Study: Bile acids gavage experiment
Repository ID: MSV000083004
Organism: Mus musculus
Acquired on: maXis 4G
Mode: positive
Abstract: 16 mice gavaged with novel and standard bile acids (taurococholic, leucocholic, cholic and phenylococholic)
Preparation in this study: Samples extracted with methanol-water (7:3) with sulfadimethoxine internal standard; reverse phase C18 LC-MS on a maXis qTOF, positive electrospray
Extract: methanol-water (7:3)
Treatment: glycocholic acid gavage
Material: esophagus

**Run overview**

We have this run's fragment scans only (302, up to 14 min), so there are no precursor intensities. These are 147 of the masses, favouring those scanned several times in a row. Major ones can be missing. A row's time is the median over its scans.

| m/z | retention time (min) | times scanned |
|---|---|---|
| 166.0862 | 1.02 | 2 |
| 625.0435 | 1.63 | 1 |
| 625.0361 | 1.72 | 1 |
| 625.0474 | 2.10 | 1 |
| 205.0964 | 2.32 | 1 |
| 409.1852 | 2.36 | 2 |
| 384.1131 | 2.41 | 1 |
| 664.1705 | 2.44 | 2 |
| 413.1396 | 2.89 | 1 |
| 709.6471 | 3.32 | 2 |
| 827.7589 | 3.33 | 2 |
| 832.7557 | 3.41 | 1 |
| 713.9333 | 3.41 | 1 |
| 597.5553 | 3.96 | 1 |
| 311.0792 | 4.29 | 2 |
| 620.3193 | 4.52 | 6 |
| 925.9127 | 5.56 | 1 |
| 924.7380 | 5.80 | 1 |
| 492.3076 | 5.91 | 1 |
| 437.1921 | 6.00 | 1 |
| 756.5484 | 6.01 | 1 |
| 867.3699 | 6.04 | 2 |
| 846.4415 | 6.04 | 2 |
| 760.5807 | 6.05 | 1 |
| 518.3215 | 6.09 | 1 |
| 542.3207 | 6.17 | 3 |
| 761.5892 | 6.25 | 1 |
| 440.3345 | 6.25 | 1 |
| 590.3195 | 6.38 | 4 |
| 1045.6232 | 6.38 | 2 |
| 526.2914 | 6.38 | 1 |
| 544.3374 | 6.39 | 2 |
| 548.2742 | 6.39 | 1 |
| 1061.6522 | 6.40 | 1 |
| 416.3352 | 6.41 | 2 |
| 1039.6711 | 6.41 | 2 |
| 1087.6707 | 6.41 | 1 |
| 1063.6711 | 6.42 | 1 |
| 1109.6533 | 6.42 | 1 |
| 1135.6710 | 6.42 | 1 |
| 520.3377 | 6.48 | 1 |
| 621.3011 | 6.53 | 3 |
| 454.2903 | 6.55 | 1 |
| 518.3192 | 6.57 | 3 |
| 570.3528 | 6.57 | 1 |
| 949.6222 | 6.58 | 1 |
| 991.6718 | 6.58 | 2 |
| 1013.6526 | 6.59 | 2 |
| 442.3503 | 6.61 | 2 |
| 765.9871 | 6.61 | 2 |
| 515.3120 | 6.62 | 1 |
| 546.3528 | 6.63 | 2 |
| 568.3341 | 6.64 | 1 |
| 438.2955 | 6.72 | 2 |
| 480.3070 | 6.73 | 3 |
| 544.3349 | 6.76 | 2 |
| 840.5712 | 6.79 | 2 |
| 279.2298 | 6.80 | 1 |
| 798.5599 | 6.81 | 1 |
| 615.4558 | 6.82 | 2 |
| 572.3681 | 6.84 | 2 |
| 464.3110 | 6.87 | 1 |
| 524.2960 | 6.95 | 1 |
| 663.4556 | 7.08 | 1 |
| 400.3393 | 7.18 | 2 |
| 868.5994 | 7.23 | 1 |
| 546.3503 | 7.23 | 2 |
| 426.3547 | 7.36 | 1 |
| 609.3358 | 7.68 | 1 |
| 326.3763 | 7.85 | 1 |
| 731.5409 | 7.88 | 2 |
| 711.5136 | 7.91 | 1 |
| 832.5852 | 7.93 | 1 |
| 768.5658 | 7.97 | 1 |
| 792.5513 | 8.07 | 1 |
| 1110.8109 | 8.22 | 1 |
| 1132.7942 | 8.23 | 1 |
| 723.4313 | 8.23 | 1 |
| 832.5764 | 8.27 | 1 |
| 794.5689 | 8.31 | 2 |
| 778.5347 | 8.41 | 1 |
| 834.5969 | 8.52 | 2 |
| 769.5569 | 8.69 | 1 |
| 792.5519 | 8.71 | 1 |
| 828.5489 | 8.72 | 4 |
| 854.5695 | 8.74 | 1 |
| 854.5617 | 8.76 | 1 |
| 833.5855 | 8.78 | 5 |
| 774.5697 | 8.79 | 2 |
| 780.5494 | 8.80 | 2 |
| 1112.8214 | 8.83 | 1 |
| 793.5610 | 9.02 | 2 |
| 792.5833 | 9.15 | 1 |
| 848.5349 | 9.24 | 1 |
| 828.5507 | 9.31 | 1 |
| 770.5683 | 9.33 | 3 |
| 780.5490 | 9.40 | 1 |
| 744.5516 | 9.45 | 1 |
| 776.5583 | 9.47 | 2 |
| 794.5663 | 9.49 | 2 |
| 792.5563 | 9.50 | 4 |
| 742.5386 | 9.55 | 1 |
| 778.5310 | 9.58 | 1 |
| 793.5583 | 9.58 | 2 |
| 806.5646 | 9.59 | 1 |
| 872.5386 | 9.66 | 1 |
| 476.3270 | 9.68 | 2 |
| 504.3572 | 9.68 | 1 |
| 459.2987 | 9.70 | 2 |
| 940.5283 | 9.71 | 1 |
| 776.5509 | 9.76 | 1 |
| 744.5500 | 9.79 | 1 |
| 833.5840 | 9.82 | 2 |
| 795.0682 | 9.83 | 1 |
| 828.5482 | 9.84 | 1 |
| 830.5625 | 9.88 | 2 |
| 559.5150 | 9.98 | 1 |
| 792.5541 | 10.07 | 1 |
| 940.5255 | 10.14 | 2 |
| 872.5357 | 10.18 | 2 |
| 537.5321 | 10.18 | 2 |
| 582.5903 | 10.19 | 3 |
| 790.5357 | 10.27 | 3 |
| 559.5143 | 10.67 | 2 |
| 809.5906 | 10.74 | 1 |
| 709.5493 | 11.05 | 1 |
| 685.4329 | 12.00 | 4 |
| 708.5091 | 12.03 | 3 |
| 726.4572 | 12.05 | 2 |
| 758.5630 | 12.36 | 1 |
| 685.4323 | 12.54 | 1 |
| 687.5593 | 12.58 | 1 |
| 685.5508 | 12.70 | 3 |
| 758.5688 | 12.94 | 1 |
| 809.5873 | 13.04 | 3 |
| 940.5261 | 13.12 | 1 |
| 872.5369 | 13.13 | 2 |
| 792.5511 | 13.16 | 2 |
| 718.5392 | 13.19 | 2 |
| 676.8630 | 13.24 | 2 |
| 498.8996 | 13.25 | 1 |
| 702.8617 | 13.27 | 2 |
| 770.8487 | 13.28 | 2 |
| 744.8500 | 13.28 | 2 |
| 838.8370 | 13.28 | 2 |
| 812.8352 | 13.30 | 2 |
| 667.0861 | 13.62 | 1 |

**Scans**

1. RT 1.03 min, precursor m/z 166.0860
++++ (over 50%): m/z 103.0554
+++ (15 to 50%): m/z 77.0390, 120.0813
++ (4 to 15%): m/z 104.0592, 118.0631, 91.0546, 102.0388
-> C9H11NO2, [M+H]+: Phenylalanine or an isomer (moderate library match). NC(Cc1ccccc1)C(=O)O. Belongs to Carboxylic acids and derivatives.
Fragment ions: 120.0813 C8H10N+ | 103.0554 C8H7+ | 91.0546 C7H7+ | 77.0390 C6H5+

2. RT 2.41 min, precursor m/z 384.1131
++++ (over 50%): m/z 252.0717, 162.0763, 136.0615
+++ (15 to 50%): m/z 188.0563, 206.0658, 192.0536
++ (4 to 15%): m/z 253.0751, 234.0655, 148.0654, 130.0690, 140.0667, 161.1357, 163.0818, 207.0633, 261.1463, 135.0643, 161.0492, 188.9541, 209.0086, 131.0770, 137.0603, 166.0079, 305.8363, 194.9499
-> Neutral formula C14H17N5O8 ([M+H]+); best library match S-N6-succinyladenosine, SMILES C1(n2cnc3c(NC(CC(=O)O)C(=O)O)ncnc32)OC(CO)C(O)C1O. Compound class: Purine nucleosides.
Fragment ions: 234.0655 C11H10N2O4+• | 206.0658 C7H12NO6+ | 192.0536 C9H8N2O3+• | 162.0763 C6H12NO4+

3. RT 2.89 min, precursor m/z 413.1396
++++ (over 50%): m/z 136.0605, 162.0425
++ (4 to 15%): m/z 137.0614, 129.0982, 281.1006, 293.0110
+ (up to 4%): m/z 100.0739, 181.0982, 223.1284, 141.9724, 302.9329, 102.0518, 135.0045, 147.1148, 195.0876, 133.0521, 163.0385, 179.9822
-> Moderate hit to N6-Threonylcarbamoyladenosine, CC(O)C(NC(=O)Nc1ncnc2c1ncn2C1OC(CO)C(O)C1O)C(=O)O; C15H20N6O8 as [M+H]+. The formula is firmer than the structure. Class: Nucleosides, nucleotides, and analogues > Purine nucleosides.
Fragment ions: 281.1006 C10H13N6O4+ | 163.0385 C9H7O3+ | 136.0605 C4H10NO4+

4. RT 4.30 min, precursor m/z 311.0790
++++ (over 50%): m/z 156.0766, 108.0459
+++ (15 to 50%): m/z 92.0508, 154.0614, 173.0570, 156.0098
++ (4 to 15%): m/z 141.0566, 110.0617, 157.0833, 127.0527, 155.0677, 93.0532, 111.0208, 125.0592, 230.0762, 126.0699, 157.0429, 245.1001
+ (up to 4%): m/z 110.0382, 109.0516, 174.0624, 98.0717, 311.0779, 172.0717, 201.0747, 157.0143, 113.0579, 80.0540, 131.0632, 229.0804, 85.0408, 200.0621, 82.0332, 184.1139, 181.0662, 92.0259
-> Putatively Sulfadimethoxine (C12H14N4O4S, [M+H]+): COc1cc(NS(=O)(=O)c2ccc(N)cc2)nc(OC)n1 The spectrum does not separate it from Sulfadoxine (COc1ncnc(NS(=O)(=O)c2ccc(N)cc2)c1OC). Compound class: Benzene and substituted derivatives.
Fragment ions: 311.0779 C12H15N4O4S+ precursor | 173.0570 C6H9N2O4+ | 157.0429 C6H9N2OS+ | 156.0766 C6H10N3O2+ | 156.0098 C4H4N4OS+• | 154.0614 C6H8N3O2+ | 141.0566 C10H7N+• | 125.0592 C7H9O2+ | 92.0508 C6H6N+

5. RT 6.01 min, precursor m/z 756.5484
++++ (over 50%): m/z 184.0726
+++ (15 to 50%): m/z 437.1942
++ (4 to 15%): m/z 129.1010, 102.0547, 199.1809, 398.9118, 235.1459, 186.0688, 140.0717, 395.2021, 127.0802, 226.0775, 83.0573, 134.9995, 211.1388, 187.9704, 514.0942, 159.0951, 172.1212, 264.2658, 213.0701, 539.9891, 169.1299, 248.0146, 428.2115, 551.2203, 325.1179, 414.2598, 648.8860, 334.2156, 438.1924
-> Fragments are those of a phosphatidylcholine. Mass fits PC 34:3, C42H78NO8P, as [M+H]+.
Fragment ions: 414.2598 C18H41NO7P+ | 325.1179 C16H22O5P+ | 235.1459 C11H24O3P+ | 213.0701 C17H9+ | 140.0717 C7H10NO2+ | 102.0547 C4H8NO2+

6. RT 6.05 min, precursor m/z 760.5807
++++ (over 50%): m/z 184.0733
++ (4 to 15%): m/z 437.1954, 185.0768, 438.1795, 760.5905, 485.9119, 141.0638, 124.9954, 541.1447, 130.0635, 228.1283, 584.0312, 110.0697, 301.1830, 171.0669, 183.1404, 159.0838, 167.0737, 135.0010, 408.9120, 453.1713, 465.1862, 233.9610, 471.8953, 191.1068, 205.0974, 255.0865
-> Level 3: PC 34:1 | C42H82NO8P | [M+H]+.
Fragment ions: 760.5905 C42H83NO8P+ precursor | 191.1068 C12H15O2+

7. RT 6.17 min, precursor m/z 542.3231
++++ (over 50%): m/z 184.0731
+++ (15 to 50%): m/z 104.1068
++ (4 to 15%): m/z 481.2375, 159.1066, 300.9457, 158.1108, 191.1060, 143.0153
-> Level 3: LPC 20:5 | C28H48NO7P | [M+H]+.
Fragment ions: 191.1060 C12H15O2+ | 104.1068 C5H14NO+

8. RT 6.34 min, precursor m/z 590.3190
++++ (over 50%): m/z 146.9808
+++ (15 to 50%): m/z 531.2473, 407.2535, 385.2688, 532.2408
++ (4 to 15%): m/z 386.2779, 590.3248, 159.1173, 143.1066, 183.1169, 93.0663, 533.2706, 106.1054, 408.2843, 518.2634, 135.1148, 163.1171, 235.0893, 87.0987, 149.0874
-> Likely the lipid LPC 22:6 (C30H50NO7P, [M+Na]+).
Fragment ions: 590.3248 C30H50NNaO7P+ precursor | 532.2408 C26H40NNaO7P+ | 531.2473 C27H41NaO7P+ | 386.2779 C19H42NNaO3P+ | 183.1169 C14H15+ | 159.1173 C12H15+ | 146.9808 C2H5NaO4P+ | 143.1066 C8H15O2+

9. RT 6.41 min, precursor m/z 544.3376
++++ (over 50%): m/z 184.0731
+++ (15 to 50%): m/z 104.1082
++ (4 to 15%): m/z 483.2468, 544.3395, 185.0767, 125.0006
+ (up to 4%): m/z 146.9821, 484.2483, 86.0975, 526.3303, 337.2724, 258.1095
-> Likely the lipid LPC 20:4 (C28H50NO7P, [M+H]+).
Fragment ions: 544.3395 C28H51NO7P+ precursor | 125.0006 C2H6O4P+ | 104.1082 C5H14NO+

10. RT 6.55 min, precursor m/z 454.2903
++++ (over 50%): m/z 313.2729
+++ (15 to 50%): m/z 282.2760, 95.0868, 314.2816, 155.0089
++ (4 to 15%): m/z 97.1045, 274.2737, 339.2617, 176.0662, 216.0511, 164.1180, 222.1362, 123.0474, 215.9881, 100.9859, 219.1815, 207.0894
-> Lipid: LPE 16:0 (C21H44NO7P, [M+H]+).
Fragment ions: 313.2729 C19H37O3+ | 274.2737 C16H36NO2+ | 100.9859 C3HO4+ | 95.0868 C7H11+

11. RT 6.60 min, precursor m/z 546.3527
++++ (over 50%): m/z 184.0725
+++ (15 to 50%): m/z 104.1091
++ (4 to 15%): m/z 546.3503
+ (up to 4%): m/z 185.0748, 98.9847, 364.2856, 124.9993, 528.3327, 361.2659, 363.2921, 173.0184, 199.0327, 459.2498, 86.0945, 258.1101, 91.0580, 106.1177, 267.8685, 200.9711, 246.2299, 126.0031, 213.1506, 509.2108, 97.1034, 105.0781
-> Likely the lipid LPC 20:3 (C28H52NO7P, [M+H]+).

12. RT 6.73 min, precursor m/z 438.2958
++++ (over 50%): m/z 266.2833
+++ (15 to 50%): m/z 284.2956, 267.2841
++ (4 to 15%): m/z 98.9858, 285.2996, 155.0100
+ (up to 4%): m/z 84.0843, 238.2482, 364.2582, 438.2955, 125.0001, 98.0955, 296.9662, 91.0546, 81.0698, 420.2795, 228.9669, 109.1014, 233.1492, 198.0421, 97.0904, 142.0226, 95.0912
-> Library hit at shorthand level: LPE O-16:1 | C21H44NO6P | [M+H]+. Class: ether lysophosphatidylethanolamine.
Fragment ions: 438.2955 C21H45NO6P+ precursor | 284.2956 C18H38NO+ | 266.2833 C18H36N+ | 155.0100 C3H8O5P+ | 109.1014 C8H13+ | 98.0955 C6H12N+ | 81.0698 C6H9+

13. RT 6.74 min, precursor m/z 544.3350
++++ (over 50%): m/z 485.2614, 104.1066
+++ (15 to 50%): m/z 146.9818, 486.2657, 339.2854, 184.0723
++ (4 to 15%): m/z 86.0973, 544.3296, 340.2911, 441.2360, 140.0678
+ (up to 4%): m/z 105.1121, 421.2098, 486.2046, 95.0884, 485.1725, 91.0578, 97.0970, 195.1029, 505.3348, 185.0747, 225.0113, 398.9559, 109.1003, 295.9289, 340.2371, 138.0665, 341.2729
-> Tentative: LPC 18:1 (C26H52NO7P, [M+Na]+). The chain is known only by its carbons and double bonds. Compound class: lysophosphatidylcholine.
Fragment ions: 485.2614 C23H43NaO7P+ | 441.2360 C21H39NaO6P+ | 339.2854 C19H40NaO3+ | 146.9818 C2H5NaO4P+ | 109.1003 C8H13+ | 104.1066 C5H14NO+ | 86.0973 C5H12N+

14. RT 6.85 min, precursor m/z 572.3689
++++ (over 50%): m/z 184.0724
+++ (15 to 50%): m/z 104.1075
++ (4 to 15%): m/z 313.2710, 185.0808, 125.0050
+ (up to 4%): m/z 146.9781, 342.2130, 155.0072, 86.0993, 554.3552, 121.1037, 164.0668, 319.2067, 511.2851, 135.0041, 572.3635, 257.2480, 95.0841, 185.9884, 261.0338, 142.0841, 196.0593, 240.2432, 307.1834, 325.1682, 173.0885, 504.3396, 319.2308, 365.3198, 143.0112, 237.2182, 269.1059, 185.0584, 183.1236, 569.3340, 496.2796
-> A weak lead: LPC 22:4, C30H54NO7P, [M+H]+.
Fragment ions: 185.0808 C9H13O4+ | 104.1075 C5H14NO+

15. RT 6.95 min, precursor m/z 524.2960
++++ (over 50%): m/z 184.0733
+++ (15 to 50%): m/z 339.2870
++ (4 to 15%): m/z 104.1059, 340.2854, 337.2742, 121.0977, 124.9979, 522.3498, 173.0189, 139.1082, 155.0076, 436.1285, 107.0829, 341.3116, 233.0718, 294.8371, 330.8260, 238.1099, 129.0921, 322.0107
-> A weak lead: LPS 18:1, C24H46NO9P, [M+H]+.
Fragment ions: 340.2854 C20H38NO3+ | 337.2742 C21H37O3+ | 129.0921 C7H13O2+ | 104.1059 C5H14NO+

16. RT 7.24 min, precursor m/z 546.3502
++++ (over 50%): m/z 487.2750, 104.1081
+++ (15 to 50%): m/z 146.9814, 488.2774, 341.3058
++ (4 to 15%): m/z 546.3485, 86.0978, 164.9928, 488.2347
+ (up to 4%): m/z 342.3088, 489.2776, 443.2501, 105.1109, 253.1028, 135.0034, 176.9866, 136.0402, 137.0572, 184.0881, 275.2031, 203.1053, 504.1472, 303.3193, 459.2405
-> Lipid LPC 18:0 (C26H54NO7P, [M+Na]+), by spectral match. Branching and the place of the chain on the backbone are not determined. Compound class: lysophosphatidylcholine.
Fragment ions: 546.3485 C26H54NNaO7P+ precursor | 341.3058 C21H41O3+ | 146.9814 C2H5NaO4P+ | 104.1081 C5H14NO+ | 86.0978 C5H12N+

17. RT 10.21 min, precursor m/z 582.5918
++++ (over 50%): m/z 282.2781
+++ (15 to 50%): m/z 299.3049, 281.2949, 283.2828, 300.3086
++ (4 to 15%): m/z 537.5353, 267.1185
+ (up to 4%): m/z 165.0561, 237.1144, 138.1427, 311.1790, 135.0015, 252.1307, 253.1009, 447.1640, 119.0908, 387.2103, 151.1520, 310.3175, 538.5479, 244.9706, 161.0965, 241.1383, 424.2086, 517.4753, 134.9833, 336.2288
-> [M+NH4]+ of C36H72N2O2; a weak lead is N-[2-(hexadecanoylamino)ethyl]octadecanamide, CCCCCCCCCCCCCCCCCC(=O)NCCNC(=O)CCCCCCCCCCCCCCC or something close to it.
Fragment ions: 537.5353 C34H69N2O2+ | 299.3049 C18H39N2O+ | 282.2781 C18H36NO+ | 281.2949 C18H37N2+

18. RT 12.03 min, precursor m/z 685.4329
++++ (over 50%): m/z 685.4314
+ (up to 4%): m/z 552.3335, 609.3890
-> [M+Na]+ of C42H63O4P, probably Tris(2,4-di-tert-butylphenyl)phosphate, CC(C)(C)c1ccc(OP(=O)(Oc2ccc(C(C)(C)C)cc2C(C)(C)C)Oc2ccc(C(C)(C)C)cc2C(C)(C)C)c(C(C)(C)C)c1. Class: Organic phosphoric acids and derivatives. Another ion of the same compound would help confirm this.

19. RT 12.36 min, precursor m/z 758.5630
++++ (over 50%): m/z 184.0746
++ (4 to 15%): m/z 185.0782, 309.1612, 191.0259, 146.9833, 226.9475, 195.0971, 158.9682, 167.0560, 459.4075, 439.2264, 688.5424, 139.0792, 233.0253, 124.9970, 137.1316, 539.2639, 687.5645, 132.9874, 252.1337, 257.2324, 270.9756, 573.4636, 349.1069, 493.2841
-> Likely the lipid PC 34:2 (C42H80NO8P, [M+H]+).
Fragment ions: 573.4636 C33H66O5P+ | 309.1612 C17H26O3P+ | 158.9682 CH4O7P+ | 146.9833 C4H4O4P+ | 137.1316 C10H17+

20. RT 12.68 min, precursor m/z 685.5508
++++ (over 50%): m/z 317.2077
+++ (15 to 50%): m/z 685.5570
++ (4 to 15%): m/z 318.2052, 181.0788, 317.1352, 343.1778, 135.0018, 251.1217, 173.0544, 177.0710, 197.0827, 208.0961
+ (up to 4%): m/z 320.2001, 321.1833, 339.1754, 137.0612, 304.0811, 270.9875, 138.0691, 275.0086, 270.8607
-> Likely the lipid CE 18:3;O (C45H74O3, [M+Na]+). This scan alone may not settle the call.
Fragment ions: 685.5570 C45H74NaO3+ precursor | 317.2077 C18H30NaO3+ | 177.0710 C14H9+

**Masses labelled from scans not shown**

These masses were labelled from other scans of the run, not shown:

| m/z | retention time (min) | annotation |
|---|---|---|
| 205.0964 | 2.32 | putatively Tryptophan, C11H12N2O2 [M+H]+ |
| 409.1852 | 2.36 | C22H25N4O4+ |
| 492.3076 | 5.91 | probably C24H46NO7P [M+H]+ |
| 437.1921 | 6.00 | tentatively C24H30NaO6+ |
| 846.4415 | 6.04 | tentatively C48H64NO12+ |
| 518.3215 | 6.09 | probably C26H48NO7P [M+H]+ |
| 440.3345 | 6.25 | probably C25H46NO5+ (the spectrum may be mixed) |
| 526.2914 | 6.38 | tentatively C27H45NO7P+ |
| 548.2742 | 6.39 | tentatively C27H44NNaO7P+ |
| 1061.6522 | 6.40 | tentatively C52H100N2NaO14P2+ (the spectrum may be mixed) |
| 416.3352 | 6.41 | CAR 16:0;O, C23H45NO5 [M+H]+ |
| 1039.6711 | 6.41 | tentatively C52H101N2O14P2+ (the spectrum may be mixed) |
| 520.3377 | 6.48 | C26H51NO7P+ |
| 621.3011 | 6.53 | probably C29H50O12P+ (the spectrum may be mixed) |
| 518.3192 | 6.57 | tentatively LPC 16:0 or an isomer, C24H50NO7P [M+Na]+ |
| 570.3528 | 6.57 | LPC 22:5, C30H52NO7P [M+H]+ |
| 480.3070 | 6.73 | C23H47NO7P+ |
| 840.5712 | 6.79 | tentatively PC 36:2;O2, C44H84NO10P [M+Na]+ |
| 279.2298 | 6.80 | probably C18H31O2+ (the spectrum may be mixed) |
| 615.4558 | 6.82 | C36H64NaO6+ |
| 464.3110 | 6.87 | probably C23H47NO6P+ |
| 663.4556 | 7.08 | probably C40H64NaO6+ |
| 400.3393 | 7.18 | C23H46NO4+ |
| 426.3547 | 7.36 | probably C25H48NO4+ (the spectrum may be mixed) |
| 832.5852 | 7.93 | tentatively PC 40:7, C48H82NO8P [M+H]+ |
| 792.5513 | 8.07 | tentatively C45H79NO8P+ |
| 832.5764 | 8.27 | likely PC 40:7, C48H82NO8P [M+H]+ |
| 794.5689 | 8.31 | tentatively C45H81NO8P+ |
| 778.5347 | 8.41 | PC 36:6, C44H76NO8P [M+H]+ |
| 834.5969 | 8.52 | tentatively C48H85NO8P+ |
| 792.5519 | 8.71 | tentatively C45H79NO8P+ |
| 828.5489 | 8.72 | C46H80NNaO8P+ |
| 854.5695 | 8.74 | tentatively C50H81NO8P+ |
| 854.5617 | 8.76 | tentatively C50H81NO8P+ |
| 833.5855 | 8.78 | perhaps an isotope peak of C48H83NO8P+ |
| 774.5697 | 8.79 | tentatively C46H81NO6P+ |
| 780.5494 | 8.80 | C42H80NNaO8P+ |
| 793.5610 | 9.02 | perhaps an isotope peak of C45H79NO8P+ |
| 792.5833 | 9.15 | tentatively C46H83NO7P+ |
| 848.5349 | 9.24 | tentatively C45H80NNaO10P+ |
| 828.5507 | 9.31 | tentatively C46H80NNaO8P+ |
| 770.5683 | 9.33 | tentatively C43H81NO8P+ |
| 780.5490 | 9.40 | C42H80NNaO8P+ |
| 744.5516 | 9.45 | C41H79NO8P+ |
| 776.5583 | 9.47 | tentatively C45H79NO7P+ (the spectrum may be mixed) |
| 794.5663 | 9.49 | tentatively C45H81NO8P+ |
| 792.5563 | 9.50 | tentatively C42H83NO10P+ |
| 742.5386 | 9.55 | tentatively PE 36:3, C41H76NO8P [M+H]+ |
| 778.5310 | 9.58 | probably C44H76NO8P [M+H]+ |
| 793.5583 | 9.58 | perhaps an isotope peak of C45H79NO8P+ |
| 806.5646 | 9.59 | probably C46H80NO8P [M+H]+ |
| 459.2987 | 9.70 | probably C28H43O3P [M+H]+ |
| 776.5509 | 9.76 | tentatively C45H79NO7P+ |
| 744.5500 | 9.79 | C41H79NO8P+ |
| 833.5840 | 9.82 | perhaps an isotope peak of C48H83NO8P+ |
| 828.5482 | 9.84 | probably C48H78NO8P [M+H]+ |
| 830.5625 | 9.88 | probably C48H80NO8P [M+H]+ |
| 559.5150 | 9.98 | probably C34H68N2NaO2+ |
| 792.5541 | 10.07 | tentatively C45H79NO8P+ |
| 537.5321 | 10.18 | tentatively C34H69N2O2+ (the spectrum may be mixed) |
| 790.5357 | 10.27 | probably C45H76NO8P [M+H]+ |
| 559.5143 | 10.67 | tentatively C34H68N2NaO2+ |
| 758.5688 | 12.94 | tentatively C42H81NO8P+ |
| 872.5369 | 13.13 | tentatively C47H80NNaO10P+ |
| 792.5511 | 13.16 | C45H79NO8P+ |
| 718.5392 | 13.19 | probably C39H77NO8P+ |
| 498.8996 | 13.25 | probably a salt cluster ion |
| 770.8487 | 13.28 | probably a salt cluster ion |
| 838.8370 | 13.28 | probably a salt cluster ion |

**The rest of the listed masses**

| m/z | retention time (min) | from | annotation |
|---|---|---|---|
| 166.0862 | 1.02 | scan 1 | tentatively Phenylalanine or an isomer, C9H11NO2 [M+H]+ |
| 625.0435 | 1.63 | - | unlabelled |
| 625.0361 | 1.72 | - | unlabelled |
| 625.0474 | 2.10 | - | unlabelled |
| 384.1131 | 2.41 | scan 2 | putatively S-N6-succinyladenosine, C14H17N5O8 [M+H]+ |
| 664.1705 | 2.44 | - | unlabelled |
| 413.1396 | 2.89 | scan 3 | tentatively N6-Threonylcarbamoyladenosine or an isomer, C15H20N6O8 [M+H]+ |
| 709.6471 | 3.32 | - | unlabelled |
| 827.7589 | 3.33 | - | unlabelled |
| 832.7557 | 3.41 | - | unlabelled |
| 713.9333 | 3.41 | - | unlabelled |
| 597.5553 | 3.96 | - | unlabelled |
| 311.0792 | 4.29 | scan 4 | putatively Sulfadimethoxine or an isomer, C12H14N4O4S [M+H]+, often an added standard |
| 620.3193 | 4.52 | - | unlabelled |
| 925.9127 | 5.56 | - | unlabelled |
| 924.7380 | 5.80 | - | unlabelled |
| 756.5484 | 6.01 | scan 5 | PC 34:3, C42H78NO8P [M+H]+ |
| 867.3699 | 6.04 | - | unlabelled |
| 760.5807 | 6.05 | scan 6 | PC 34:1, C42H82NO8P [M+H]+ |
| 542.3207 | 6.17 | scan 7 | LPC 20:5, C28H48NO7P [M+H]+ |
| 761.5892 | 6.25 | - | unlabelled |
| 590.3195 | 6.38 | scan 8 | likely LPC 22:6, C30H50NO7P [M+Na]+ |
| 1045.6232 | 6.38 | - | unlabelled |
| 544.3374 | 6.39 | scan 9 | likely LPC 20:4, C28H50NO7P [M+H]+ |
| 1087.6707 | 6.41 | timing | probably [2M+H]+ of the molecule that gives 544.3374 (likely LPC 20:4) |
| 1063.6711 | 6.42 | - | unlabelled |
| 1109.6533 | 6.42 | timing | probably [2M+Na]+ of the molecule that gives 544.3374 (likely LPC 20:4) |
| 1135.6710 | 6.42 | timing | probably [2M+H]+ of the molecule that gives 590.3195 (likely LPC 22:6) |
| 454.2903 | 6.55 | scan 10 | LPE 16:0, C21H44NO7P [M+H]+ |
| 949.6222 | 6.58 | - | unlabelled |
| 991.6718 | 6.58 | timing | probably [2M+H]+ of the molecule that gives 518.3192 (tentatively LPC 16:0 or an isomer) |
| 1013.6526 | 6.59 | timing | probably [2M+Na]+ of the molecule that gives 518.3192 (tentatively LPC 16:0 or an isomer) |
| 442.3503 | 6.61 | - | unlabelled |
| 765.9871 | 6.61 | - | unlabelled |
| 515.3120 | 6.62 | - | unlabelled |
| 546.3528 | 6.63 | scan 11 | likely LPC 20:3, C28H52NO7P [M+H]+ |
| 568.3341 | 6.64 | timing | probably [M+Na]+ of the molecule that gives 546.3528 (likely LPC 20:3) |
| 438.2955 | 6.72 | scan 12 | putatively LPE O-16:1, C21H44NO6P [M+H]+ |
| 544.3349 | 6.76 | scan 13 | tentatively LPC 18:1 or an isomer, C26H52NO7P [M+Na]+ |
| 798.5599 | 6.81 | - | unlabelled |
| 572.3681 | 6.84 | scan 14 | tentatively LPC 22:4, C30H54NO7P [M+H]+ |
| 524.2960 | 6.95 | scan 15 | tentatively LPS 18:1, C24H46NO9P [M+H]+ |
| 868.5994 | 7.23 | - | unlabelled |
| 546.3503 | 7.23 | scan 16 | putatively LPC 18:0, C26H54NO7P [M+Na]+ |
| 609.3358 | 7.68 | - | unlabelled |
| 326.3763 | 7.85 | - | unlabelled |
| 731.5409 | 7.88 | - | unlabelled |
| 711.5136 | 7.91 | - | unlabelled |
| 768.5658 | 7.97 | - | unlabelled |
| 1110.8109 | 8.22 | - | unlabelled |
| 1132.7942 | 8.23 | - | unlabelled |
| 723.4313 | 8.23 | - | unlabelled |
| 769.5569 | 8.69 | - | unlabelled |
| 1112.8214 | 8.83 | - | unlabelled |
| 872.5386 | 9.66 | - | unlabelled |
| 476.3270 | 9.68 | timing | probably [M+NH4]+ of the molecule that gives 459.2987 (C28H43O3P) |
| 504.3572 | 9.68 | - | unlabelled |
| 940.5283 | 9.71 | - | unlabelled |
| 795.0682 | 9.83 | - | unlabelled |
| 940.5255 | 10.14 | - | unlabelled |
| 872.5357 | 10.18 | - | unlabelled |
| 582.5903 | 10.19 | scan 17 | tentatively N-[2-(hexadecanoylamino)ethyl]octadecanamide or an isomer, C36H72N2O2 [M+NH4]+, usually a lab contaminant |
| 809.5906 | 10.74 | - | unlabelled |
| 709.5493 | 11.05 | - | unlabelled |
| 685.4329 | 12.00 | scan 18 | likely Tris(2,4-di-tert-butylphenyl)phosphate, C42H63O4P [M+Na]+, usually a lab contaminant |
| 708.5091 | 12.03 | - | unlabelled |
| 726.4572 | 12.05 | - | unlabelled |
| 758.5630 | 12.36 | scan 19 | likely PC 34:2, C42H80NO8P [M+H]+ |
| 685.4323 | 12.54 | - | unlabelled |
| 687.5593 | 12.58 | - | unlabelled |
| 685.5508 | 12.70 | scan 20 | likely CE 18:3;O, C45H74O3 [M+Na]+ |
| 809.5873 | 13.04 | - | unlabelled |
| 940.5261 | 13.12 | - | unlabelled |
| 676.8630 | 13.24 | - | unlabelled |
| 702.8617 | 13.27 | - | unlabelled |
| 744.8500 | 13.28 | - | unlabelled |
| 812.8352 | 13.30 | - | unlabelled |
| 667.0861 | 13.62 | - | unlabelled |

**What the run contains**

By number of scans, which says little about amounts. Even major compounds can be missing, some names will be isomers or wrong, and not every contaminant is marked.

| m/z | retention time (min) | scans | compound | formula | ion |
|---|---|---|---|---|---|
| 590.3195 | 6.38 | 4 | likely LPC 22:6 | C30H50NO7P | [M+Na]+ |
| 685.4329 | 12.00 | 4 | likely Tris(2,4-di-tert-butylphenyl)phosphate, usually a lab contaminant | C42H63O4P | [M+Na]+ |
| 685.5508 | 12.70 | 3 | likely CE 18:3;O | C45H74O3 | [M+Na]+ |
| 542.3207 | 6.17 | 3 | LPC 20:5 | C28H48NO7P | [M+H]+ |
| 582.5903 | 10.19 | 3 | tentatively N-[2-(hexadecanoylamino)ethyl]octadecanamide or an isomer, usually a lab contaminant | C36H72N2O2 | [M+NH4]+ |
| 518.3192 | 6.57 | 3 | tentatively LPC 16:0 or an isomer | C24H50NO7P | [M+Na]+ |
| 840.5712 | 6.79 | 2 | tentatively PC 36:2;O2 | C44H84NO10P | [M+Na]+ |
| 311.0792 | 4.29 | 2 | putatively Sulfadimethoxine or an isomer, often an added standard | C12H14N4O4S | [M+H]+ |
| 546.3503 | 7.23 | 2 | putatively LPC 18:0 | C26H54NO7P | [M+Na]+ |
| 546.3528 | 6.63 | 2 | likely LPC 20:3 | C28H52NO7P | [M+H]+ |
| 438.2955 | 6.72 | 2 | putatively LPE O-16:1 | C21H44NO6P | [M+H]+ |
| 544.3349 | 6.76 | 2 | tentatively LPC 18:1 or an isomer | C26H52NO7P | [M+Na]+ |
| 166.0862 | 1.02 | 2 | tentatively Phenylalanine or an isomer | C9H11NO2 | [M+H]+ |
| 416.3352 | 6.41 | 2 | CAR 16:0;O | C23H45NO5 | [M+H]+ |
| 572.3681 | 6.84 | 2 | tentatively LPC 22:4 | C30H54NO7P | [M+H]+ |
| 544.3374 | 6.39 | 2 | likely LPC 20:4 | C28H50NO7P | [M+H]+ |
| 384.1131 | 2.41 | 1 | putatively S-N6-succinyladenosine | C14H17N5O8 | [M+H]+ |
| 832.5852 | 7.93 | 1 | tentatively PC 40:7 | C48H82NO8P | [M+H]+ |
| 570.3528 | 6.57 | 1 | LPC 22:5 | C30H52NO7P | [M+H]+ |
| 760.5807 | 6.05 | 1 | PC 34:1 | C42H82NO8P | [M+H]+ |
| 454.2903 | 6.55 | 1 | LPE 16:0 | C21H44NO7P | [M+H]+ |
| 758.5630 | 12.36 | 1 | likely PC 34:2 | C42H80NO8P | [M+H]+ |
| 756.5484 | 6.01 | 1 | PC 34:3 | C42H78NO8P | [M+H]+ |
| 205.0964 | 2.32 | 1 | putatively Tryptophan | C11H12N2O2 | [M+H]+ |
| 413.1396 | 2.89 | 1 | tentatively N6-Threonylcarbamoyladenosine or an isomer | C15H20N6O8 | [M+H]+ |
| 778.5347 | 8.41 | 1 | PC 36:6 | C44H76NO8P | [M+H]+ |
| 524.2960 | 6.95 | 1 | tentatively LPS 18:1 | C24H46NO9P | [M+H]+ |
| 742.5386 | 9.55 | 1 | tentatively PE 36:3 | C41H76NO8P | [M+H]+ |